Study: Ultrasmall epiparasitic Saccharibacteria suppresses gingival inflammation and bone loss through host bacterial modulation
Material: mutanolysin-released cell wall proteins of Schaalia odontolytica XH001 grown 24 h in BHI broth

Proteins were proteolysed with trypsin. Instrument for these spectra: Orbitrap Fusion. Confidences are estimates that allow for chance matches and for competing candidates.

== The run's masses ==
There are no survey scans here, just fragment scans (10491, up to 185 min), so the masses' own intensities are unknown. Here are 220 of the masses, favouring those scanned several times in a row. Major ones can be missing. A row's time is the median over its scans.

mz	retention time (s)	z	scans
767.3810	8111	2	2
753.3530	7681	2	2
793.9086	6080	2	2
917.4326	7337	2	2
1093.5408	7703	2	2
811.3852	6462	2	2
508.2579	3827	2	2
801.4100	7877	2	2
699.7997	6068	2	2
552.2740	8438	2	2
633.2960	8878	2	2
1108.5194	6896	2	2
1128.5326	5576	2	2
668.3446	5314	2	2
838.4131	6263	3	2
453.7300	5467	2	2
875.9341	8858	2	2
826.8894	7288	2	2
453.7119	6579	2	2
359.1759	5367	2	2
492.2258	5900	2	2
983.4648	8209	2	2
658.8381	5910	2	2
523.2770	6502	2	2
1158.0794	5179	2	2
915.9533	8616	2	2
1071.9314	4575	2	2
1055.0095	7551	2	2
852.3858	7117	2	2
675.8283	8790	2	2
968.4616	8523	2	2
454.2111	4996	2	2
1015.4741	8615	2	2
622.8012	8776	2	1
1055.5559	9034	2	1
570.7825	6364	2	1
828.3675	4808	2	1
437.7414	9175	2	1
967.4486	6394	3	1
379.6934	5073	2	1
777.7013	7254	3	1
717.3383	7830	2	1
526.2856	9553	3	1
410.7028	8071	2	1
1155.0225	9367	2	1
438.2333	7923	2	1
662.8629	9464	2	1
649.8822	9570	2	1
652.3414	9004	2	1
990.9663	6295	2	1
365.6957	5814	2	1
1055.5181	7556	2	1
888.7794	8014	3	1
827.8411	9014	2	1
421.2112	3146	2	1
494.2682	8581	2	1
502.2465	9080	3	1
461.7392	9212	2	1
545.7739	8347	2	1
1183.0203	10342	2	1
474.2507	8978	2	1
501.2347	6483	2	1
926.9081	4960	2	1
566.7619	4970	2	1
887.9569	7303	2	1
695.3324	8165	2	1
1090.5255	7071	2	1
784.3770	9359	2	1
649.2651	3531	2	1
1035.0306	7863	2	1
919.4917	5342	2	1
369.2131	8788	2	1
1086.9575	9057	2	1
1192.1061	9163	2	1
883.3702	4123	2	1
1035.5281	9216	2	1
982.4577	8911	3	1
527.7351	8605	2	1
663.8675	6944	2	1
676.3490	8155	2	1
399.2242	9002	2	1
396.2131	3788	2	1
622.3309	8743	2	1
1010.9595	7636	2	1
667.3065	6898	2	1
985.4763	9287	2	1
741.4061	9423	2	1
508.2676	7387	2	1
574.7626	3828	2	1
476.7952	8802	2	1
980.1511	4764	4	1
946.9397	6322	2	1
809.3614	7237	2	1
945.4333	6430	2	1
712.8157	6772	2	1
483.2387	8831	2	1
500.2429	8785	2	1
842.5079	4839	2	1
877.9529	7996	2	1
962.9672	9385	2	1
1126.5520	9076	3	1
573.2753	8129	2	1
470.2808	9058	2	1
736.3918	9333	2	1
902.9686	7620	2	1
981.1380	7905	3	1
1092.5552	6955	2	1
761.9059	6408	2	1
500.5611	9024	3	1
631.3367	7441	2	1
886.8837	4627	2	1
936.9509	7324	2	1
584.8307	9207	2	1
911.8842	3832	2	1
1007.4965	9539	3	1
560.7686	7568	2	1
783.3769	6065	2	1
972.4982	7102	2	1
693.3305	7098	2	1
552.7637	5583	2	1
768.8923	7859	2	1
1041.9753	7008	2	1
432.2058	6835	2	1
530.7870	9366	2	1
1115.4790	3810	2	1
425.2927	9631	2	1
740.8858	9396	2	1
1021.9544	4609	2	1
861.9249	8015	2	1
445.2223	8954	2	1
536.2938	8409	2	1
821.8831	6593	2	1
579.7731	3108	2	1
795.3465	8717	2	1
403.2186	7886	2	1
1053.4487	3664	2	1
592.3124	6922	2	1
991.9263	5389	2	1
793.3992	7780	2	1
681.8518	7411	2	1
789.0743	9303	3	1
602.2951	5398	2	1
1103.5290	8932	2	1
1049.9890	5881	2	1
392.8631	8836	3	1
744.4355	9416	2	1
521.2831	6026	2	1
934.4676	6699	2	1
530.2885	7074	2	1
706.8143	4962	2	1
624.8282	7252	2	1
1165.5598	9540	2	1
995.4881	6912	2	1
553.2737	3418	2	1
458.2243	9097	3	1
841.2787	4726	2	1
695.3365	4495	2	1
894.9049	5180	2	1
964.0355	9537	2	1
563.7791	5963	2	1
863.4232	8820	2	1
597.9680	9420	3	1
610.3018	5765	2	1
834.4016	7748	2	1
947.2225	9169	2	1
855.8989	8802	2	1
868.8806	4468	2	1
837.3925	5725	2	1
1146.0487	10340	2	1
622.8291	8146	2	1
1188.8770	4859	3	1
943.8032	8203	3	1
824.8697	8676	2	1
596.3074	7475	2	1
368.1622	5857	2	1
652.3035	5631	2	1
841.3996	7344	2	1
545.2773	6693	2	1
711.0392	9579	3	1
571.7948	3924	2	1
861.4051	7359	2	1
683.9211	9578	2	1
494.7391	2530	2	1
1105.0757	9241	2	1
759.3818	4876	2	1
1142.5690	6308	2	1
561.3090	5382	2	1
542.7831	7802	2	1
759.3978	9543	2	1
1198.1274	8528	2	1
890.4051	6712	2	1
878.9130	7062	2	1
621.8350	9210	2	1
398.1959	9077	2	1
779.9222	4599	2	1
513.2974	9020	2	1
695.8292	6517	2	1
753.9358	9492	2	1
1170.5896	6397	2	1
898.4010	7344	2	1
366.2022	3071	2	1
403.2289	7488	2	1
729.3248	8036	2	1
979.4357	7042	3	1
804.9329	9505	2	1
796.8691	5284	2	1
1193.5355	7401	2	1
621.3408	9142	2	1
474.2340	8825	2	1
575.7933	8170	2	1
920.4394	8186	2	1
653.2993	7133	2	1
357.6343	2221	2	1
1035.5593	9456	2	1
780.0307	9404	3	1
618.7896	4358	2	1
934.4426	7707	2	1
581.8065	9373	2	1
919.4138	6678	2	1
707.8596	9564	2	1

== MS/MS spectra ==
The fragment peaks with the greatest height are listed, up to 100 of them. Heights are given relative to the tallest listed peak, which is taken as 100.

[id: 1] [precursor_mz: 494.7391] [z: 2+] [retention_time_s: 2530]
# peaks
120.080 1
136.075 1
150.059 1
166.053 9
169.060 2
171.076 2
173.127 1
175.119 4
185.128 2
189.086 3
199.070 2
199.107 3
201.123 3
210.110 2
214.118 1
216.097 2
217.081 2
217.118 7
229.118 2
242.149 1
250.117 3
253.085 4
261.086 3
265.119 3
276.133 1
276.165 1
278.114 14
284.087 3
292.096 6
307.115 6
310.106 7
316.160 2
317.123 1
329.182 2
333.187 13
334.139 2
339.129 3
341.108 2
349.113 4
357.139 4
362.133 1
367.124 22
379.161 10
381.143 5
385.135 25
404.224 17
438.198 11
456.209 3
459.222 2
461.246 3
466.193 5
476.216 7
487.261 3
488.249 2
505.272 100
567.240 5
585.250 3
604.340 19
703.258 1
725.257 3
Ion assignments: [(175.12, "y1 +R"), (276.17, "y2 +T"), (333.19, "y3 +G"), (404.22, "y4 +A"), (505.27, "y5 +T"), (604.34, "y6 +V"), (169.06, "b2 +[Gln->pyro-Glu]-QG"), (284.09, "b3 +D"), (385.14, "b4 +T"), (585.25, "b6 +VT"), (316.16, "y3-NH3"), (487.26, "y5-H2O"), (488.25, "y5-NH3"), (367.12, "b4-H2O"), (466.19, "b5-H2O"), (567.24, "b6-H2O"), (357.14, "a4"), (173.13, "TV-CO internal"), (189.09, "DT-CO internal"), (199.07, "DT-H2O internal"), (201.12, "TV internal"), (217.08, "DT internal"), (329.18, "VTAG internal")]
Proposed peptide: [Gln->pyro-Glu]-QGDTVTAGTR (confident, 99%)
Source protein: biotin carboxylase (FOC40_07055, A0A857AAY4)

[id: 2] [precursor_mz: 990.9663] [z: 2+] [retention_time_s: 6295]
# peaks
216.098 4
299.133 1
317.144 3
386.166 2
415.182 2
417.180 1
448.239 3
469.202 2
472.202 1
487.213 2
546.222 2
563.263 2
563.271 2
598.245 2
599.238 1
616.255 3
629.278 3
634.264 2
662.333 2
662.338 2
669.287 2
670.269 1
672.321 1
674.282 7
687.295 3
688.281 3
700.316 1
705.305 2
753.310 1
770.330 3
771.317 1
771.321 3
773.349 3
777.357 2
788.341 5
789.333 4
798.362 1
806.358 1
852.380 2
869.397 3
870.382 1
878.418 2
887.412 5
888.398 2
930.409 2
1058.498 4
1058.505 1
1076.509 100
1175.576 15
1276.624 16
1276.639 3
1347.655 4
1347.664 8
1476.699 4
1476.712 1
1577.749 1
Ion assignments: [(448.24, "y4"), (563.26, "y5 +D"), (662.33, "y6 +V"), (777.36, "y7 +D"), (878.42, "y8 +T"), (1076.51, "y10 +PT"), (1175.58, "y11 +V"), (1276.62, "y12 +T"), (1347.66, "y13 +A"), (1476.71, "y14 +E"), (1577.75, "y15 +T"), (216.10, "b2 +TN"), (317.14, "b3 +T"), (634.26, "b6 +STE"), (705.31, "b7 +A"), (806.36, "b8 +T"), (1058.50, "y10-H2O"), (299.13, "b3-H2O"), (386.17, "b4-H2O"), (487.21, "b5-H2O"), (616.26, "b6-H2O"), (687.30, "b7-H2O"), (688.28, "b7-NH3"), (788.34, "b8-H2O"), (887.41, "b9-H2O"), (888.40, "b9-NH3"), (415.18, "PTTD internal"), (629.28, "PTTDVD internal")]
Proposed peptide: TNTSTEATVPTTDVDATEK (confident, 99%)
Source protein: RNA helicase (APY09_05325, A0A0V8RS62)

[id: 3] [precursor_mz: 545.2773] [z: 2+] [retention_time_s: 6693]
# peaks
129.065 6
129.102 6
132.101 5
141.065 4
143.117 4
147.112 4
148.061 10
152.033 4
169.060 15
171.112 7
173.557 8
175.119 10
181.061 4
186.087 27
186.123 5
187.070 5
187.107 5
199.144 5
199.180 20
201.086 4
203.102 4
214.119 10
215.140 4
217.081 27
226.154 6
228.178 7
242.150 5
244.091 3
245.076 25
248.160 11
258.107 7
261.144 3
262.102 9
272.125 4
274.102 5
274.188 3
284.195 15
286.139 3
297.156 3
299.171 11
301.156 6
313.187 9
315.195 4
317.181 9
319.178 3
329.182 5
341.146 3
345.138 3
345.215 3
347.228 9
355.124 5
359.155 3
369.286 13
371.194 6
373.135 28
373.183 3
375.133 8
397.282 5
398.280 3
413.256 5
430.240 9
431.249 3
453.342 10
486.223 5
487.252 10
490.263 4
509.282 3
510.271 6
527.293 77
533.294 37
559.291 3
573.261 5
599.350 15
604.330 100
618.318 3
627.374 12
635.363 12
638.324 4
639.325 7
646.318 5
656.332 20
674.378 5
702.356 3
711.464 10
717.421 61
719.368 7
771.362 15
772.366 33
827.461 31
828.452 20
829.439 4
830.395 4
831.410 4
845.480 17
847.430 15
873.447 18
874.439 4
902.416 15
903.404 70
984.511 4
Ion assignments: [(147.11, "y1 +K"), (248.16, "y2 +T"), (347.23, "y3 +V"), (533.29, "y5 +GE"), (604.33, "y6 +A"), (717.42, "y7 +I"), (845.48, "y8 +Q"), (245.08, "b2 +DE"), (373.14, "b3 +Q"), (486.22, "b4 +I"), (129.10, "y1-H2O"), (827.46, "y8-H2O"), (828.45, "y8-NH3"), (355.12, "b3-H2O"), (217.08, "a2"), (345.14, "a3"), (242.15, "IAG internal"), (258.11, "AGE internal"), (286.14, "GEV internal"), (313.19, "QIA internal"), (371.19, "EQI internal")]
Proposed peptide: DEQIAGEVTK (confident, 99%)
Source protein: LacI family transcriptional regulator (APY09_04765, A0A0V8S001)

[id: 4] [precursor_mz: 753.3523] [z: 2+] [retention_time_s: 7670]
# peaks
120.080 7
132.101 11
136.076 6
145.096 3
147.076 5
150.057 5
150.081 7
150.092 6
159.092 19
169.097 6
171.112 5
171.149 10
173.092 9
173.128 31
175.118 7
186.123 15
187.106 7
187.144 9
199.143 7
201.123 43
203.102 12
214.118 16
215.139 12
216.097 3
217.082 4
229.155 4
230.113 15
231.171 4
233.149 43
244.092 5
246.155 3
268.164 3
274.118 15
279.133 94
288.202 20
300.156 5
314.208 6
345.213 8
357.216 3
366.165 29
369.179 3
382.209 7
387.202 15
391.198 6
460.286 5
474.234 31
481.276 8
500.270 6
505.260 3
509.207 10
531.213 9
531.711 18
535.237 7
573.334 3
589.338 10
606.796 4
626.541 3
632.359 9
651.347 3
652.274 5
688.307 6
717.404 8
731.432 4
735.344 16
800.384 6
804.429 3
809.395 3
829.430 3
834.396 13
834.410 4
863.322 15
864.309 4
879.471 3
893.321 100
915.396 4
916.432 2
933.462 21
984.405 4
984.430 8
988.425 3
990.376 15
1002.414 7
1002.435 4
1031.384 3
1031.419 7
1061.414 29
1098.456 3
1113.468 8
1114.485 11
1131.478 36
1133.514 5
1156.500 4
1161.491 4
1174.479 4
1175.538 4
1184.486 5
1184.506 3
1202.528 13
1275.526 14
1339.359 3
Ion assignments: [(132.10, "y1 +L"), (233.15, "y2 +T"), (201.12, "b2 +SL"), (314.21, "b3 +L"), (500.27, "b5 +GE"), (800.38, "b8 +GNE"), (915.40, "b9 +D"), (1002.44, "b10 +S"), (1131.48, "b11 +E"), (1202.53, "b12 +A"), (215.14, "y2-H2O"), (357.22, "y4-H2O"), (688.31, "y7-H2O"), (988.43, "y10-H2O"), (1174.48, "y12-H2O"), (984.43, "b10-H2O"), (1113.47, "b11-H2O"), (1184.51, "b12-H2O"), (173.13, "a2"), (244.09, "GEG internal"), (300.16, "LGE internal")]
Proposed peptide: SLLGEGNEDSEAATL (confident, 99%)
Source protein: Uncharacterized protein (APY09_02135, A0A0V8RYZ1)

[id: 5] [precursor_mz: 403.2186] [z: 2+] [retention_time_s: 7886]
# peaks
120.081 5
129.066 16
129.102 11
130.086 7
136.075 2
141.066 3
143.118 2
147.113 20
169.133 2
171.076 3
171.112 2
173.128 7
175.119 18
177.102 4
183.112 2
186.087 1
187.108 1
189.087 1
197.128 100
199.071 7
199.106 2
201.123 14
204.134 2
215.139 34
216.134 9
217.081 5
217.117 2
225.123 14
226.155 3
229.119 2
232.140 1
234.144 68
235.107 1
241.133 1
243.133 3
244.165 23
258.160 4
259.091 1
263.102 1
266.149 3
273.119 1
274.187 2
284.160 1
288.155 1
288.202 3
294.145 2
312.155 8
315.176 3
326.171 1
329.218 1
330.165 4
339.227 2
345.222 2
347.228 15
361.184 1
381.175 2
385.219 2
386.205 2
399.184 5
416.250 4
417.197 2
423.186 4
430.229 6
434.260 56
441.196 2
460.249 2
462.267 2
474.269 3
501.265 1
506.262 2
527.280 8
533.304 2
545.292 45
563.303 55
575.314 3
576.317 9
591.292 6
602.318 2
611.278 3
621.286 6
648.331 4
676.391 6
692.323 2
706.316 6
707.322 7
Ion assignments: [(147.11, "y1 +K"), (234.14, "y2 +S"), (347.23, "y3 +L"), (434.26, "y4 +S"), (563.30, "y5 +E"), (676.39, "y6 +I"), (243.13, "b2 +EI"), (129.10, "y1-H2O"), (130.09, "y1-NH3"), (216.13, "y2-H2O"), (217.12, "y2-NH3"), (329.22, "y3-H2O"), (416.25, "y4-H2O"), (545.29, "y5-H2O"), (225.12, "b2-H2O"), (441.20, "b4-H2O"), (215.14, "a2"), (173.13, "SL-CO internal"), (183.11, "SL-H2O internal"), (189.09, "ES-CO internal"), (199.07, "ES-H2O internal"), (201.12, "SL internal"), (217.08, "ES internal"), (288.16, "SLS internal"), (312.16, "IES-H2O internal"), (330.17, "IES internal"), (417.20, "ESLS internal")]
Proposed peptide: EIESLSK (confident, 99%)
Source protein: Phosphoglycerate kinase (pgk, A0A0V8RR38)

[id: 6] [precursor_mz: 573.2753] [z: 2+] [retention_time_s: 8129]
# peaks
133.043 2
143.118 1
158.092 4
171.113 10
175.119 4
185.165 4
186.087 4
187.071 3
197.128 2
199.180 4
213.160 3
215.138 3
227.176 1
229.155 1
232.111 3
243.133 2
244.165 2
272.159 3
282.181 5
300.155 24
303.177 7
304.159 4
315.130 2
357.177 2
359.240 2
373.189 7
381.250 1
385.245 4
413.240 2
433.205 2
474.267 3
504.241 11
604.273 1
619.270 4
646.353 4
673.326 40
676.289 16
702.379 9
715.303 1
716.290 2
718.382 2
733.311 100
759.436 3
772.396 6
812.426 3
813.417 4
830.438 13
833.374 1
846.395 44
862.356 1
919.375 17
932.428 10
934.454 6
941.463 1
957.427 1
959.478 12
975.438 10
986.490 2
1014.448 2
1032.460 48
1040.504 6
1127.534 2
Ion assignments: [(175.12, "y1 +R"), (303.18, "y2 +Q"), (604.27, "y5 +ADD"), (733.31, "y6 +E"), (862.36, "y7 +E"), (919.38, "y8 +G"), (1032.46, "y9 +I"), (227.18, "b2 +LI"), (413.24, "b4 +GE"), (158.09, "y1-NH3"), (715.30, "y6-H2O"), (716.29, "y6-NH3"), (1014.45, "y9-H2O"), (199.18, "a2"), (385.25, "a4"), (300.16, "IGE internal")]
Proposed peptide: LIGEEADDQR (confident, 99%)
Source protein: Enolase (eno, A0A2I1HYN2)

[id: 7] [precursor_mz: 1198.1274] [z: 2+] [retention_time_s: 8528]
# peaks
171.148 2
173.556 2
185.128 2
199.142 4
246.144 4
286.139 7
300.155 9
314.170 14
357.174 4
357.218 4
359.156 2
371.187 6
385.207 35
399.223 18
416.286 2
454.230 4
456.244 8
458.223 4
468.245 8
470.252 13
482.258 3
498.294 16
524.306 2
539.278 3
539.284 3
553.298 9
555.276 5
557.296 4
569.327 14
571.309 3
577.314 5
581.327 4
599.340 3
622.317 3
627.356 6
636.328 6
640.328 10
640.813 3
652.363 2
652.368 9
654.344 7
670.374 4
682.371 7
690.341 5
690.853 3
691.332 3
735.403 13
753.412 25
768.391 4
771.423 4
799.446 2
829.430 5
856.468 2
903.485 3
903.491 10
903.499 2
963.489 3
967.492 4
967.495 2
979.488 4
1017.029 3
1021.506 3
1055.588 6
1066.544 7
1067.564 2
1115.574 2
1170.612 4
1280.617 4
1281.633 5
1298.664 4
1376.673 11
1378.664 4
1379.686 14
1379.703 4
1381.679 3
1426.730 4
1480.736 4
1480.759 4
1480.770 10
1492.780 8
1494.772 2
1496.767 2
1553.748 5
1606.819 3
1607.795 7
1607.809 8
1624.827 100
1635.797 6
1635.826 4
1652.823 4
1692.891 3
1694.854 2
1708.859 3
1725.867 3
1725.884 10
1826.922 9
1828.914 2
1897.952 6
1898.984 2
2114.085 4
Ion assignments: [(246.14, "y2 +IN"), (1055.59, "y9"), (1170.61, "y10 +D"), (1298.66, "y11 +Q"), (1426.73, "y13 +GA"), (1624.83, "y15 +PT"), (1725.88, "y16 +T"), (1826.92, "y17 +T"), (1897.95, "y18 +A"), (199.14, "b2 +VV"), (314.17, "b3 +D"), (385.21, "b4 +A"), (498.29, "b5 +I"), (569.33, "b6 +A"), (670.37, "b7 +T"), (771.42, "b8 +T"), (1496.77, "b15"), (1692.89, "b17 +PV"), (456.24, "y4-NH3"), (1281.63, "y11-NH3"), (1606.82, "y15-H2O"), (1607.81, "y15-NH3"), (1708.86, "y16-NH3"), (652.37, "b7-H2O"), (753.41, "b8-H2O"), (1017.03, "b20-H2O^2"), (1066.54, "b21-H2O^2"), (171.15, "a2"), (185.13, "AI internal"), (286.14, "VDA internal"), (300.16, "DAI internal"), (357.17, "EQV internal"), (359.16, "TEQ internal"), (399.22, "VDAI internal"), (458.22, "VTEQ internal"), (555.28, "PVTEQ internal"), (654.34, "PVTEQV internal")]
Proposed peptide: VVDAIATTPTGAQDRPVTEQVIN (confident, 99%)
Source protein: Peptidyl-prolyl cis-trans isomerase (APY09_03105, A0A0V8RZD3)

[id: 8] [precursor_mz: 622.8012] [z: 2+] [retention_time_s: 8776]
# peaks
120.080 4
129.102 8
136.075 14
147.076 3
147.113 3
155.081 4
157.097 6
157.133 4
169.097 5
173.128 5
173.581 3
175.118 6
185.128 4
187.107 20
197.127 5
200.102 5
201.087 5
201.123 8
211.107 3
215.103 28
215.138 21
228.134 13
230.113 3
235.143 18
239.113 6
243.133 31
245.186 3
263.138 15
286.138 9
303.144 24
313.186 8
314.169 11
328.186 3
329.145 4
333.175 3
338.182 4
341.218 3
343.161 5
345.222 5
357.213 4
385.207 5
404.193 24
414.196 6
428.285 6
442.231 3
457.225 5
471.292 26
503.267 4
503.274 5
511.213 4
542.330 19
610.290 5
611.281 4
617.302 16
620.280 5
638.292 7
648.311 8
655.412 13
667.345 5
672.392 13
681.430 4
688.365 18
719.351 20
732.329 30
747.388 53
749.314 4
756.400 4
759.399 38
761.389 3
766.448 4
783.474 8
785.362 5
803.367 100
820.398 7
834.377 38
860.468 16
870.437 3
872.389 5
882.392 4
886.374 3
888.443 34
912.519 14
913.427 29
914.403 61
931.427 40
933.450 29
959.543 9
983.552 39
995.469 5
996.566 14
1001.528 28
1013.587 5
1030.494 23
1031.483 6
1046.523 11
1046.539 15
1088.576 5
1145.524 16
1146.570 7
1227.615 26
Ion assignments: [(303.14, "y2 +HF"), (404.19, "y3 +T"), (503.27, "y4 +V"), (617.30, "y5 +N"), (732.33, "y6 +D"), (803.37, "y7 +A"), (931.43, "y8 +Q"), (1030.49, "y9 +V"), (1145.52, "y10 +D"), (215.10, "b2 +VD"), (314.17, "b3 +V"), (442.23, "b4 +Q"), (785.36, "y7-H2O"), (913.43, "y8-H2O"), (914.40, "y8-NH3"), (610.29, "b6-H2O"), (187.11, "a2"), (329.15, "DNV internal"), (338.18, "VTH internal"), (343.16, "DVQ internal"), (414.20, "DVQA internal"), (120.08, "imm(F)")]
Proposed peptide: VDVQADNVTHF (confident, 99%)
Source protein: Uncharacterized protein (APY09_08845, A0A0V8RRC4)

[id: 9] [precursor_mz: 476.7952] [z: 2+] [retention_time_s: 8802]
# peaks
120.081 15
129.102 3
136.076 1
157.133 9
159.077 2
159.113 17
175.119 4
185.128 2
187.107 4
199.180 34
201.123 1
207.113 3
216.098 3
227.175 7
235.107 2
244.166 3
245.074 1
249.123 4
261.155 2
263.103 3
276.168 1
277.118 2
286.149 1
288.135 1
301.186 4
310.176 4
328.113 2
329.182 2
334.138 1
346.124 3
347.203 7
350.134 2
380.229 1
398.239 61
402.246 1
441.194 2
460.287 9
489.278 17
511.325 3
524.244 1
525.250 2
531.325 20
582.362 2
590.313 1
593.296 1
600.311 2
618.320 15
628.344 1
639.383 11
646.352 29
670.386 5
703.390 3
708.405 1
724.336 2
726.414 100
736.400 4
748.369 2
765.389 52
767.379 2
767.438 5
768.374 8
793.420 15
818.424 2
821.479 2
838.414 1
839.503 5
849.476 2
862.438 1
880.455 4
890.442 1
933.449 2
Ion assignments: [(244.17, "y2 +PK"), (301.19, "y3 +G"), (398.24, "y4 +P"), (511.33, "y5 +I"), (582.36, "y6 +A"), (639.38, "y7 +G"), (726.41, "y8 +S"), (839.50, "y9 +I"), (227.18, "b2 +LI"), (129.10, "y1-H2O"), (380.23, "y4-H2O"), (708.41, "y8-H2O"), (821.48, "y9-H2O"), (199.18, "a2"), (157.13, "AI-CO internal"), (185.13, "AI internal"), (201.12, "IS internal"), (216.10, "SGA internal"), (329.18, "ISGA internal")]
Proposed peptide: LISGAIPGPK (confident, 99%)
Source protein: Large ribosomal subunit protein uL3 (rplC, A0A0V8RY32)

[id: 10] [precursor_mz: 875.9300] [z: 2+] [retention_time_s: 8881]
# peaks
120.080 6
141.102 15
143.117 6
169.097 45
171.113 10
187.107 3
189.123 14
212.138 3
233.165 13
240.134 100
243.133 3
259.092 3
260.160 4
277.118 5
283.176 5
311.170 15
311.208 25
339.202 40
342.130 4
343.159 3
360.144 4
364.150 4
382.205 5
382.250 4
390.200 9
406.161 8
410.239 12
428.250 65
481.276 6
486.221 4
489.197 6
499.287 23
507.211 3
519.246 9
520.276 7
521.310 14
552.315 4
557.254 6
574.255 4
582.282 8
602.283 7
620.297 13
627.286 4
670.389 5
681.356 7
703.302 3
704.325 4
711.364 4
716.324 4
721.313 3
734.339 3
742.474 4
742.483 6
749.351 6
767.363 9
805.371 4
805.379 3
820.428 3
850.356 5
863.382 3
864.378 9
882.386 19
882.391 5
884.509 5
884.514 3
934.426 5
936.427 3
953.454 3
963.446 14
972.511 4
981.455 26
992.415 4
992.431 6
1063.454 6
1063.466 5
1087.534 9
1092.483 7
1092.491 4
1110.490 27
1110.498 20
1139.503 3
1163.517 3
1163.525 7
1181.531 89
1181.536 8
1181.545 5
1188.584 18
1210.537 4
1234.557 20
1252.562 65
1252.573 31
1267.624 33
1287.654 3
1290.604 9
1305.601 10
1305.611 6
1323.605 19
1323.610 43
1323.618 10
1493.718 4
Ion assignments: [(189.12, "y2 +VA"), (260.16, "y3 +A"), (428.25, "y5 +PA"), (499.29, "y6 +A"), (390.20, "b3 +LFE"), (519.25, "b4 +E"), (620.30, "b5 +T"), (767.36, "b6 +F"), (882.39, "b7 +D"), (981.46, "b8 +V"), (1110.50, "b9 +E"), (1181.54, "b10 +A"), (1252.57, "b11 +A"), (1323.61, "b12 +A"), (171.11, "y2-H2O"), (602.28, "b5-H2O"), (749.35, "b6-H2O"), (864.38, "b7-H2O"), (963.45, "b8-H2O"), (1092.49, "b9-H2O"), (1163.53, "b10-H2O"), (1234.56, "b11-H2O"), (1305.60, "b12-H2O"), (233.17, "a2"), (240.13, "AAP internal"), (311.17, "AAAP internal"), (339.20, "PAAV internal"), (343.16, "EAAA internal"), (364.15, "TFD internal"), (406.16, "FEE internal"), (507.21, "FEET internal"), (120.08, "imm(F)")]
Proposed peptide: LFEETFDVEAAAPAAVA (confident, 99%)
Source protein: Large ribosomal subunit protein bL12 (rplL, A0A0V8S033)

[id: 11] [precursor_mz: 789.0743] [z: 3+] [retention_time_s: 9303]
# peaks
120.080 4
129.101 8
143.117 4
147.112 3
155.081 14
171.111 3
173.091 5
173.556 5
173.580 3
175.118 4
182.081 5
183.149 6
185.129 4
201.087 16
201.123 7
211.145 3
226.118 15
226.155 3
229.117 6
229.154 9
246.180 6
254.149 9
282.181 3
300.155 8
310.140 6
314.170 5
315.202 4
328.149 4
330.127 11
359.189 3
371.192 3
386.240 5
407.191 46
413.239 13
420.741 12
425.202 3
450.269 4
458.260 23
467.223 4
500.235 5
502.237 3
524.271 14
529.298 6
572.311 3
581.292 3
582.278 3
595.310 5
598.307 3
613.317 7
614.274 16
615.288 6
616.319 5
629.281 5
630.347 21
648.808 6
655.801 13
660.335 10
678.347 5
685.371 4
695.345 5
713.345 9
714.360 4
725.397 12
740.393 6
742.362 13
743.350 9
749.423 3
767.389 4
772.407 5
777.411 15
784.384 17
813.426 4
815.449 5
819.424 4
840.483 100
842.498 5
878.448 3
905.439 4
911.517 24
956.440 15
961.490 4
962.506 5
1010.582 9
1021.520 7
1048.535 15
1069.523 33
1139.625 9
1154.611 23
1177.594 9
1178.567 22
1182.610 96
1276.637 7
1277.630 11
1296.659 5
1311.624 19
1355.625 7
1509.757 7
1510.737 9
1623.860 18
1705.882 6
Ion assignments: [(182.08, "y1 +Y"), (310.14, "y3 +GA"), (407.19, "y4 +P"), (660.34, "y7 +PGV"), (962.51, "y18^2"), (185.13, "b2 +AL"), (314.17, "b3 +E"), (956.44, "b8"), (1069.52, "b9 +I"), (1182.61, "b10 +I"), (1509.76, "b13 +PTE"), (1705.88, "b15 +PV"), (425.20, "b4-NH3"), (695.35, "b6-NH3"), (1048.54, "b20-NH3^2"), (1154.61, "a10"), (226.12, "PGA internal"), (254.15, "VPG internal"), (328.15, "PTE internal"), (371.19, "LEQ internal"), (450.27, "PVPGV internal"), (524.27, "PTEPV internal")]
Proposed peptide: ALEQNRDEIIPTEPVPGVPGAY (confident, 99%)
Source protein: DUF5926 domain-containing protein (APY09_02305, A0A0V8RYX6)

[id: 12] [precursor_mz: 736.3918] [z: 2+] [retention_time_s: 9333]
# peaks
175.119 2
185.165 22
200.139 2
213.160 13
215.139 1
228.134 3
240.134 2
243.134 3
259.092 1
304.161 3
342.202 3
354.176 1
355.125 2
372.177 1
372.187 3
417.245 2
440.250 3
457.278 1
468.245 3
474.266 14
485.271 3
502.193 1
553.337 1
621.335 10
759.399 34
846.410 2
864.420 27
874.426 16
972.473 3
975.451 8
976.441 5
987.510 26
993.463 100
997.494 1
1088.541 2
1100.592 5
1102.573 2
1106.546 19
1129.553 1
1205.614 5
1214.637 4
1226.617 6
Ion assignments: [(175.12, "y1 +R"), (474.27, "y4 +ELG"), (759.40, "y7 +PTS"), (874.43, "y8 +D"), (987.51, "y9 +L"), (1100.59, "y10 +I"), (1214.64, "y11 +N"), (372.19, "b4"), (485.27, "b5 +I"), (240.13, "b3-H2O"), (354.18, "b4-H2O"), (468.25, "b5-NH3"), (457.28, "a5"), (342.20, "ILD internal")]
Proposed peptide: GSINILDPTSELGR (confident, 99%)
Source protein: PspA/IM30 family protein (APY09_01245, A0A0V8RY82)

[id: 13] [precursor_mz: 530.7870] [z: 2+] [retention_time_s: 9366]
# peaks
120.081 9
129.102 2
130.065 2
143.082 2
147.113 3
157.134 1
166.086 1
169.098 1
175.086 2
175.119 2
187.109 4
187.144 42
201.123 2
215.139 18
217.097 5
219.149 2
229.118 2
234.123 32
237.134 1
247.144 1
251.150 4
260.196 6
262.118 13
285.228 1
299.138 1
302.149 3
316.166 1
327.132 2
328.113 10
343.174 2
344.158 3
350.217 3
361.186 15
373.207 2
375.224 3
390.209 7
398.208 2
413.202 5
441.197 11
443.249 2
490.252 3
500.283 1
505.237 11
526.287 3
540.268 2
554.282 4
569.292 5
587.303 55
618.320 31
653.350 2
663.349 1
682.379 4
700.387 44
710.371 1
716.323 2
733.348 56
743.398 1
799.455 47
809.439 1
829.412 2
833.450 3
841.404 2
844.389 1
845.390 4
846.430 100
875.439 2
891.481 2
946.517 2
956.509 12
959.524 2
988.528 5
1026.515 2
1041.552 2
Ion assignments: [(175.12, "y1 +R"), (390.21, "y3 +NT"), (505.24, "y4 +D"), (618.32, "y5 +I"), (733.35, "y6 +D"), (846.43, "y7 +L"), (215.14, "b2 +TL"), (443.25, "b4 +LD"), (716.32, "y6-NH3"), (829.41, "y7-NH3"), (653.35, "b6-H2O"), (187.14, "a2"), (201.12, "LD-CO internal"), (229.12, "LD internal")]
Proposed peptide: TLLDIDNTR (confident, 99%)
Source protein: Keratin, type I cytoskeletal 9 (KRT9, P35527, Homo sapiens) (or a close relative), a common contaminant
Looks chimeric with: NFVLPDDIK (2+), giving y1 147.11, y2 260.20, b2 262.12, b3 361.19, y3 375.22, y4 490.25, y5 587.30, y6 700.39, y7 799.46, y8 946.52

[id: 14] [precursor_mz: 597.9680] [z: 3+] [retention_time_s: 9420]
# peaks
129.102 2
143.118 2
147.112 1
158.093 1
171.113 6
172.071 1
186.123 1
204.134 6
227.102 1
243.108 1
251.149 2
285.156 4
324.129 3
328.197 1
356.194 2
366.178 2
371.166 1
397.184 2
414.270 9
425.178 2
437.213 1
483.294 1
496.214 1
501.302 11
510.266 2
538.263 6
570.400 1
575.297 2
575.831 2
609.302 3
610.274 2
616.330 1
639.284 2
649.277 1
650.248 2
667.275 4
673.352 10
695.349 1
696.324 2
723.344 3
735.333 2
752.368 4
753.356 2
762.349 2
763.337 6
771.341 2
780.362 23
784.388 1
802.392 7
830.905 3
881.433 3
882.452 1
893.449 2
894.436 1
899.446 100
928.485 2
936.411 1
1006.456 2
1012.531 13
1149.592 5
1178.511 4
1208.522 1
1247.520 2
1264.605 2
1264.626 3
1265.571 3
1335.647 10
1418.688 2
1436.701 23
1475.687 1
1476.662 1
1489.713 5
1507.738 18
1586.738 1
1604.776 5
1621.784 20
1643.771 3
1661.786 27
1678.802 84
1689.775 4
Ion assignments: [(147.11, "y1 +K"), (204.13, "y2 +G"), (414.27, "y4 +PL"), (501.30, "y5 +S"), (616.33, "y6 +D"), (673.35, "y7 +G"), (802.39, "y8 +E"), (899.45, "y9 +P"), (1012.53, "y10 +L"), (1149.59, "y11 +H"), (575.30, "y11^2"), (1264.63, "y12 +D"), (1335.65, "y13 +A"), (1436.70, "y14 +T"), (1507.74, "y15 +A"), (1621.78, "y16 +N"), (1678.80, "y17 +G"), (171.11, "b2 +IG"), (285.16, "b3 +N"), (356.19, "b4 +A"), (780.36, "b8"), (893.45, "b9 +L"), (1475.69, "b15"), (129.10, "y1-H2O"), (186.12, "y2-H2O"), (483.29, "y5-H2O"), (784.39, "y8-H2O"), (881.43, "y9-H2O"), (1418.69, "y14-H2O"), (1489.71, "y15-H2O"), (1661.79, "y17-NH3"), (830.91, "y17-H2O^2"), (510.27, "b6-H2O"), (762.35, "b8-H2O"), (763.34, "b8-NH3"), (143.12, "a2"), (328.20, "a4"), (752.37, "a8"), (172.07, "GN internal"), (227.10, "PE internal"), (243.11, "GNA internal"), (251.15, "HL internal"), (324.13, "ADH internal"), (366.18, "DHL internal"), (425.18, "TADH internal"), (437.21, "ADHL internal")]
Proposed peptide: IGNATADHLPEGDSPLGK (confident, 99%)
Source protein: Uncharacterized protein (FOC40_02655, A0A857AD04)

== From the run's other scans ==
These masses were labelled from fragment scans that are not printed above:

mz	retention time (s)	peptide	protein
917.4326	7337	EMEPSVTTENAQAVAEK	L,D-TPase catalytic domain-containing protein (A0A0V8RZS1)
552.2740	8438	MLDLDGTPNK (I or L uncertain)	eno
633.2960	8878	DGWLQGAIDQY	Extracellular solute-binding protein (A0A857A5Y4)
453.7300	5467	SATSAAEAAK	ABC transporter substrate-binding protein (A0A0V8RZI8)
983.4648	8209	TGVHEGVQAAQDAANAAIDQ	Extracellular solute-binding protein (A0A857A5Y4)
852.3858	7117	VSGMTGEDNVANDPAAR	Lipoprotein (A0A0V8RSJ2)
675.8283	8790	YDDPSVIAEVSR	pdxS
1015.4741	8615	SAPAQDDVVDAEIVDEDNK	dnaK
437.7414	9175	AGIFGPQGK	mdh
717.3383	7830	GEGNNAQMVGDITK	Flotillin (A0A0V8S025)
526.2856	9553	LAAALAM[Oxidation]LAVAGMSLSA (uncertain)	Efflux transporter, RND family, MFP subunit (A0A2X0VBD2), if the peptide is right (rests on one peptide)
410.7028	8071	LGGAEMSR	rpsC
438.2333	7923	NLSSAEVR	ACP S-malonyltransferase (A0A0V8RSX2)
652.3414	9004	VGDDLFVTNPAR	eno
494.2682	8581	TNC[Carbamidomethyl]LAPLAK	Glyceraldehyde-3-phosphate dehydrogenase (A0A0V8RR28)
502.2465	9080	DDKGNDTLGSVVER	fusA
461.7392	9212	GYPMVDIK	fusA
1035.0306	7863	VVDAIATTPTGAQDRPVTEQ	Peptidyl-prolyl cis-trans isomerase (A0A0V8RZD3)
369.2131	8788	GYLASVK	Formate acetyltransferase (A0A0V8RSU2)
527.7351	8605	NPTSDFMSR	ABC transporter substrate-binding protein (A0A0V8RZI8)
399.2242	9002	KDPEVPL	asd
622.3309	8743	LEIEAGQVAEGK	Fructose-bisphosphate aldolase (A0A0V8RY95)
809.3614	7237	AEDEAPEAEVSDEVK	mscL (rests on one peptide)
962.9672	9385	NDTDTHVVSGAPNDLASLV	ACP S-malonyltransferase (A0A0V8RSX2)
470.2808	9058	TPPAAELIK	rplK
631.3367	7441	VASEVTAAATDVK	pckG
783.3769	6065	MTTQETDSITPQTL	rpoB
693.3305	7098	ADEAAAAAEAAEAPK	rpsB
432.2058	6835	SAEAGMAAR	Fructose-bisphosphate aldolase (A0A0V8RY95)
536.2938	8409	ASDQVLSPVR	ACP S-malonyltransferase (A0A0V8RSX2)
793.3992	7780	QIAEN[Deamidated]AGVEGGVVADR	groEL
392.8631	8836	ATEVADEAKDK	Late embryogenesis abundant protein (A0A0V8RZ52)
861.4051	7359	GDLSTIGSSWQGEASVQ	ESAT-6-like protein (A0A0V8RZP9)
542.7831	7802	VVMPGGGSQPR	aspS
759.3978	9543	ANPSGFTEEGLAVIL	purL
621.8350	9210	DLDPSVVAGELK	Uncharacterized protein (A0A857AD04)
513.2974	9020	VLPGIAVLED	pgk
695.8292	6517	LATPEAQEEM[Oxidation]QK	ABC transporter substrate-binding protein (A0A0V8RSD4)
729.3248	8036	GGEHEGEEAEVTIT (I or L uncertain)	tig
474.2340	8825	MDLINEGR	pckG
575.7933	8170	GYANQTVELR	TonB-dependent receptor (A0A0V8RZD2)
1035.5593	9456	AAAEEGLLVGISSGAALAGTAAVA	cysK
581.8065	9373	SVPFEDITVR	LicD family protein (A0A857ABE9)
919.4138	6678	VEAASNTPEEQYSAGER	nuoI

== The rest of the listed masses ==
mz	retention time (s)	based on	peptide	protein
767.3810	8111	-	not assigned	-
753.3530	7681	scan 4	SLLGEGNEDSEAATL	Uncharacterized protein (A0A0V8RYZ1)
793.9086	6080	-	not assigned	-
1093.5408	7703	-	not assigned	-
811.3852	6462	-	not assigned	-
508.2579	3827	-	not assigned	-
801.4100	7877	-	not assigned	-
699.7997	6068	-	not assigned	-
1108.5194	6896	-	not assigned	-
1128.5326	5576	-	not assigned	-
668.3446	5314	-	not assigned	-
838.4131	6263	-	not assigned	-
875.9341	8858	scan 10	LFEETFDVEAAAPAAVA	rplL
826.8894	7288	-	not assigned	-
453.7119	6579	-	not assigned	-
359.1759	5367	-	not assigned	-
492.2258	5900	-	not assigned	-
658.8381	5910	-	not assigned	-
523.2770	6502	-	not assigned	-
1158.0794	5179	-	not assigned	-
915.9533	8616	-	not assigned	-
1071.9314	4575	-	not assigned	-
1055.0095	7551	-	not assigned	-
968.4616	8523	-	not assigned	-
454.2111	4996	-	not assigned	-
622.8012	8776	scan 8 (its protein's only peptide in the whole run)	VDVQADNVTHF	Uncharacterized protein (A0A0V8RRC4) (rests on one peptide)
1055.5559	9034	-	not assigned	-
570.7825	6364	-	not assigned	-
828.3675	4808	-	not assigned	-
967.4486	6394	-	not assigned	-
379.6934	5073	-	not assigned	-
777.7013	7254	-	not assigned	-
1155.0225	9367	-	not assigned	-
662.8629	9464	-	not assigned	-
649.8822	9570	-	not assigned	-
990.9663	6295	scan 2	TNTSTEATVPTTDVDATEK	RNA helicase (A0A0V8RS62)
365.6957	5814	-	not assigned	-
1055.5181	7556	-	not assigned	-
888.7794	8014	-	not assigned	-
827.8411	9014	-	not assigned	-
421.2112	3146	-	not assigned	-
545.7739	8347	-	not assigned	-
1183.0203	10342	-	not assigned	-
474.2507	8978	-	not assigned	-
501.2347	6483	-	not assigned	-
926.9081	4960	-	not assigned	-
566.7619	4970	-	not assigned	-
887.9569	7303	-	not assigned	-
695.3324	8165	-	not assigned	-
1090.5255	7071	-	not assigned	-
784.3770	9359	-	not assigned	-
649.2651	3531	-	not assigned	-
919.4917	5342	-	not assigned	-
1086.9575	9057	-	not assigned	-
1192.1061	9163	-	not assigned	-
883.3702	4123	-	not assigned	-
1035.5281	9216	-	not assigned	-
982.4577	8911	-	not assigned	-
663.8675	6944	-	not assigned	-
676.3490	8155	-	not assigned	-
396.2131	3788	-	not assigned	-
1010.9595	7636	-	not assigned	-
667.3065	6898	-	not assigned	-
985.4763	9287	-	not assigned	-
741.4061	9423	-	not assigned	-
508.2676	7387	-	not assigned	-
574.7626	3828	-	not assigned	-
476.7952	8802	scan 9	LISGAIPGPK	rplC
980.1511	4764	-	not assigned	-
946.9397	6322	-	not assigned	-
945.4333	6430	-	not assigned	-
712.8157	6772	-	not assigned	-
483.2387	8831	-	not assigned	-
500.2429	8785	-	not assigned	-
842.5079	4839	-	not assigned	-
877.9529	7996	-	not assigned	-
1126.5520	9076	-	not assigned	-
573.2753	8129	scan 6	LIGEEADDQR	eno
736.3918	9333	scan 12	GSINILDPTSELGR	PspA/IM30 family protein (A0A0V8RY82)
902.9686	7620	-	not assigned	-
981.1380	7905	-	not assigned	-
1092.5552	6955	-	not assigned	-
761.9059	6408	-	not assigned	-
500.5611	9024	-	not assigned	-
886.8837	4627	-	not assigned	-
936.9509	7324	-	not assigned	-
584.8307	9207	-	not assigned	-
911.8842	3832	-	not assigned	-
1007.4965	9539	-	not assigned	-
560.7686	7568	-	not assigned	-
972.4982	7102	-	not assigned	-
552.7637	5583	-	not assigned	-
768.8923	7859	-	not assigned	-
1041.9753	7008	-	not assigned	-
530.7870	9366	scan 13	TLLDIDNTR	KRT9 of Homo sapiens (or a close relative), a contaminant
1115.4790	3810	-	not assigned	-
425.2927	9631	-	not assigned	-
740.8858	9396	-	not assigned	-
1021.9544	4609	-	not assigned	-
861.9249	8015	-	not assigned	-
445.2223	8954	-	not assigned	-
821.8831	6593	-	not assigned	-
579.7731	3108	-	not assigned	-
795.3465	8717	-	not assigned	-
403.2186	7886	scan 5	EIESLSK	pgk
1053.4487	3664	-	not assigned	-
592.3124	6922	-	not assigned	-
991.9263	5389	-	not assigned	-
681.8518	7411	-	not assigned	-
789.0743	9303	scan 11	ALEQNRDEIIPTEPVPGVPGAY	DUF5926 domain-containing protein (A0A0V8RYX6)
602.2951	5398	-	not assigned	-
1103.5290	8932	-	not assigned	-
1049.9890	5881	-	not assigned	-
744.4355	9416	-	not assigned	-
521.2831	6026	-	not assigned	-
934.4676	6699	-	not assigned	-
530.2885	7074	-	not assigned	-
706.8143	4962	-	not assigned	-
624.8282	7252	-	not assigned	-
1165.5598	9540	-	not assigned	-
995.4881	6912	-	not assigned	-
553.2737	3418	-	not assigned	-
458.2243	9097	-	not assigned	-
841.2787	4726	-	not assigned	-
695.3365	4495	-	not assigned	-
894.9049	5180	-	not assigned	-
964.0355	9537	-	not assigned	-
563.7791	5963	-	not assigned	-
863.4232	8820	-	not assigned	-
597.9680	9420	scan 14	IGNATADHLPEGDSPLGK	Uncharacterized protein (A0A857AD04)
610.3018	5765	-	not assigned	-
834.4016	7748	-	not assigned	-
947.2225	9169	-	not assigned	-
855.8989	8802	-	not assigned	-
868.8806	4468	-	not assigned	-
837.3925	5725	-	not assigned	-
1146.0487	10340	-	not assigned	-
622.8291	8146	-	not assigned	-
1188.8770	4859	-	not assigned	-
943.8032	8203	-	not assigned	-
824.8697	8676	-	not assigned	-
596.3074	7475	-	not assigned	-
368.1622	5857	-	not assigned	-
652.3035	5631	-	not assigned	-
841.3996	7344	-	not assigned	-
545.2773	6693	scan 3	DEQIAGEVTK	LacI family transcriptional regulator (A0A0V8S001)
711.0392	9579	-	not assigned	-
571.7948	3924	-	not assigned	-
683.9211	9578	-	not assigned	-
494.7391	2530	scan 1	[Gln->pyro-Glu]-QGDTVTAGTR	biotin carboxylase (A0A857AAY4)
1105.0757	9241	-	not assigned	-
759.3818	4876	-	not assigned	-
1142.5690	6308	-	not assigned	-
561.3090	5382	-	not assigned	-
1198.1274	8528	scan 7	VVDAIATTPTGAQDRPVTEQVIN	Peptidyl-prolyl cis-trans isomerase (A0A0V8RZD3)
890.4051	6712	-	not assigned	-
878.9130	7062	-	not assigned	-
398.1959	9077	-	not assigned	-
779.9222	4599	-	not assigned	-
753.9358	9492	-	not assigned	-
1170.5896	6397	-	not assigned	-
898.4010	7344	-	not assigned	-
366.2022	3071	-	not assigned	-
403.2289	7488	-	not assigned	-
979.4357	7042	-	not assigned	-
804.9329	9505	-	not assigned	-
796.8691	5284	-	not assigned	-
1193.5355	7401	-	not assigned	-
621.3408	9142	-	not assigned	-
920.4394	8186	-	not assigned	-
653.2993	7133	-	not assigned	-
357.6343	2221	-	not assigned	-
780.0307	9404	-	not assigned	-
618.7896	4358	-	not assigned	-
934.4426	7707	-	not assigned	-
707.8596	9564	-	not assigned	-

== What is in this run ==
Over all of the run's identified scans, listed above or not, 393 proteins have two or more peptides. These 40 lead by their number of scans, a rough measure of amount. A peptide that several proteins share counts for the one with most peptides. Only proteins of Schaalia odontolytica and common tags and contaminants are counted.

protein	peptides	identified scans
Enolase (eno, A0A2I1HYN2)	64	84
Glyceraldehyde-3-phosphate dehydrogenase (APY09_07955, A0A0V8RR28)	60	78
Extracellular solute-binding protein (FOC40_02760, A0A857A5Y4)	56	75
Phosphoenolpyruvate carboxykinase [GTP] (pckG, A0A0V8RYG4)	47	67
ACP S-malonyltransferase (APY09_06880, A0A0V8RSX2)	63	65
Malate dehydrogenase (mdh, A0A0V8RY54)	43	50
Chaperonin GroEL (groEL, A0A0V8RY89)	35	43
Elongation factor Tu (tuf, A0A0V8RY98)	32	43
ABC transporter substrate-binding protein (APY09_03500, A0A0V8RZI8)	39	42
Fumarate hydratase class II (fumC, A0A857A616)	28	38
TonB-dependent receptor (APY09_02705, A0A0V8RZD2)	34	35
Cysteine synthase (cysK, A0A2I1I0L8)	28	35
Elongation factor G (fusA, A0A0V8RY34)	28	33
Fructose-bisphosphate aldolase (APY09_01415, A0A0V8RY95)	23	32
Phosphoglycerate kinase (pgk, A0A0V8RR38)	27	30
NDP-hexose 4-ketoreductase (CYJ22_02020, A0A2I1I2D4)	26	29
Small ribosomal subunit protein bS1 (rpsA, A0A0V8RR48)	23	27
Amino acid ABC transporter substrate-binding protein (APY09_03255, A0A0V8RZA4)	23	24
ABC transporter substrate-binding protein (APY09_04640, A0A0V8S091)	20	22
Lipoprotein (APY09_03585, A0A0V8RZE3)	18	22
PspA/IM30 family protein (APY09_01245, A0A0V8RY82)	17	22
DNA-directed RNA polymerase subunit beta' (rpoC, A0A0V8RY84)	20	21
Phosphoribosylformylglycinamidine synthase subunit PurL (purL, A0A0V8RYE0)	20	21
Glucose-6-phosphate isomerase (pgi, A0A0V8RXU3)	18	21
Ketol-acid reductoisomerase (NADP(+)) (ilvC, A0A0V8RR97)	17	21
ATP synthase subunit beta (atpD, A0A0V8RSR2)	15	21
DNA-directed RNA polymerase subunit beta (rpoB, A0A0V8RY46)	20	20
GMP synthase [glutamine-hydrolyzing] (guaA, A0A0V8RS14)	18	20
Chaperone protein DnaK (dnaK, A0A0V8RYB4)	18	20
Large ribosomal subunit protein bL12 (rplL, A0A0V8S033)	16	20
Pyrophosphate--fructose 6-phosphate 1-phosphotransferase (pfp, A0A0V8RT15)	15	20
ATPase (APY09_08215, A0A0V8RQR2)	19	19
2,3-bisphosphoglycerate-dependent phosphoglycerate mutase (gpmA, A0A0V8RZJ7)	16	19
Polyribonucleotide nucleotidyltransferase (pnp, A0A0V8RRH6)	15	19
Trigger factor (tig, A0A0V8RSI8)	18	18
Alpha-D-glucose phosphate-specific phosphoglucomutase (FOC40_01995, A0A857A8E2)	17	18
ABC transporter substrate-binding protein (APY09_06045, A0A0V8RSD4)	16	18
Pyruvate kinase (pyk, A0A2I1I2S7)	16	18
Elongation factor Ts (tsf, A0A0V8RT29)	15	18
6-phosphofructokinase (APY09_00575, A0A0V8RXX3)	17	17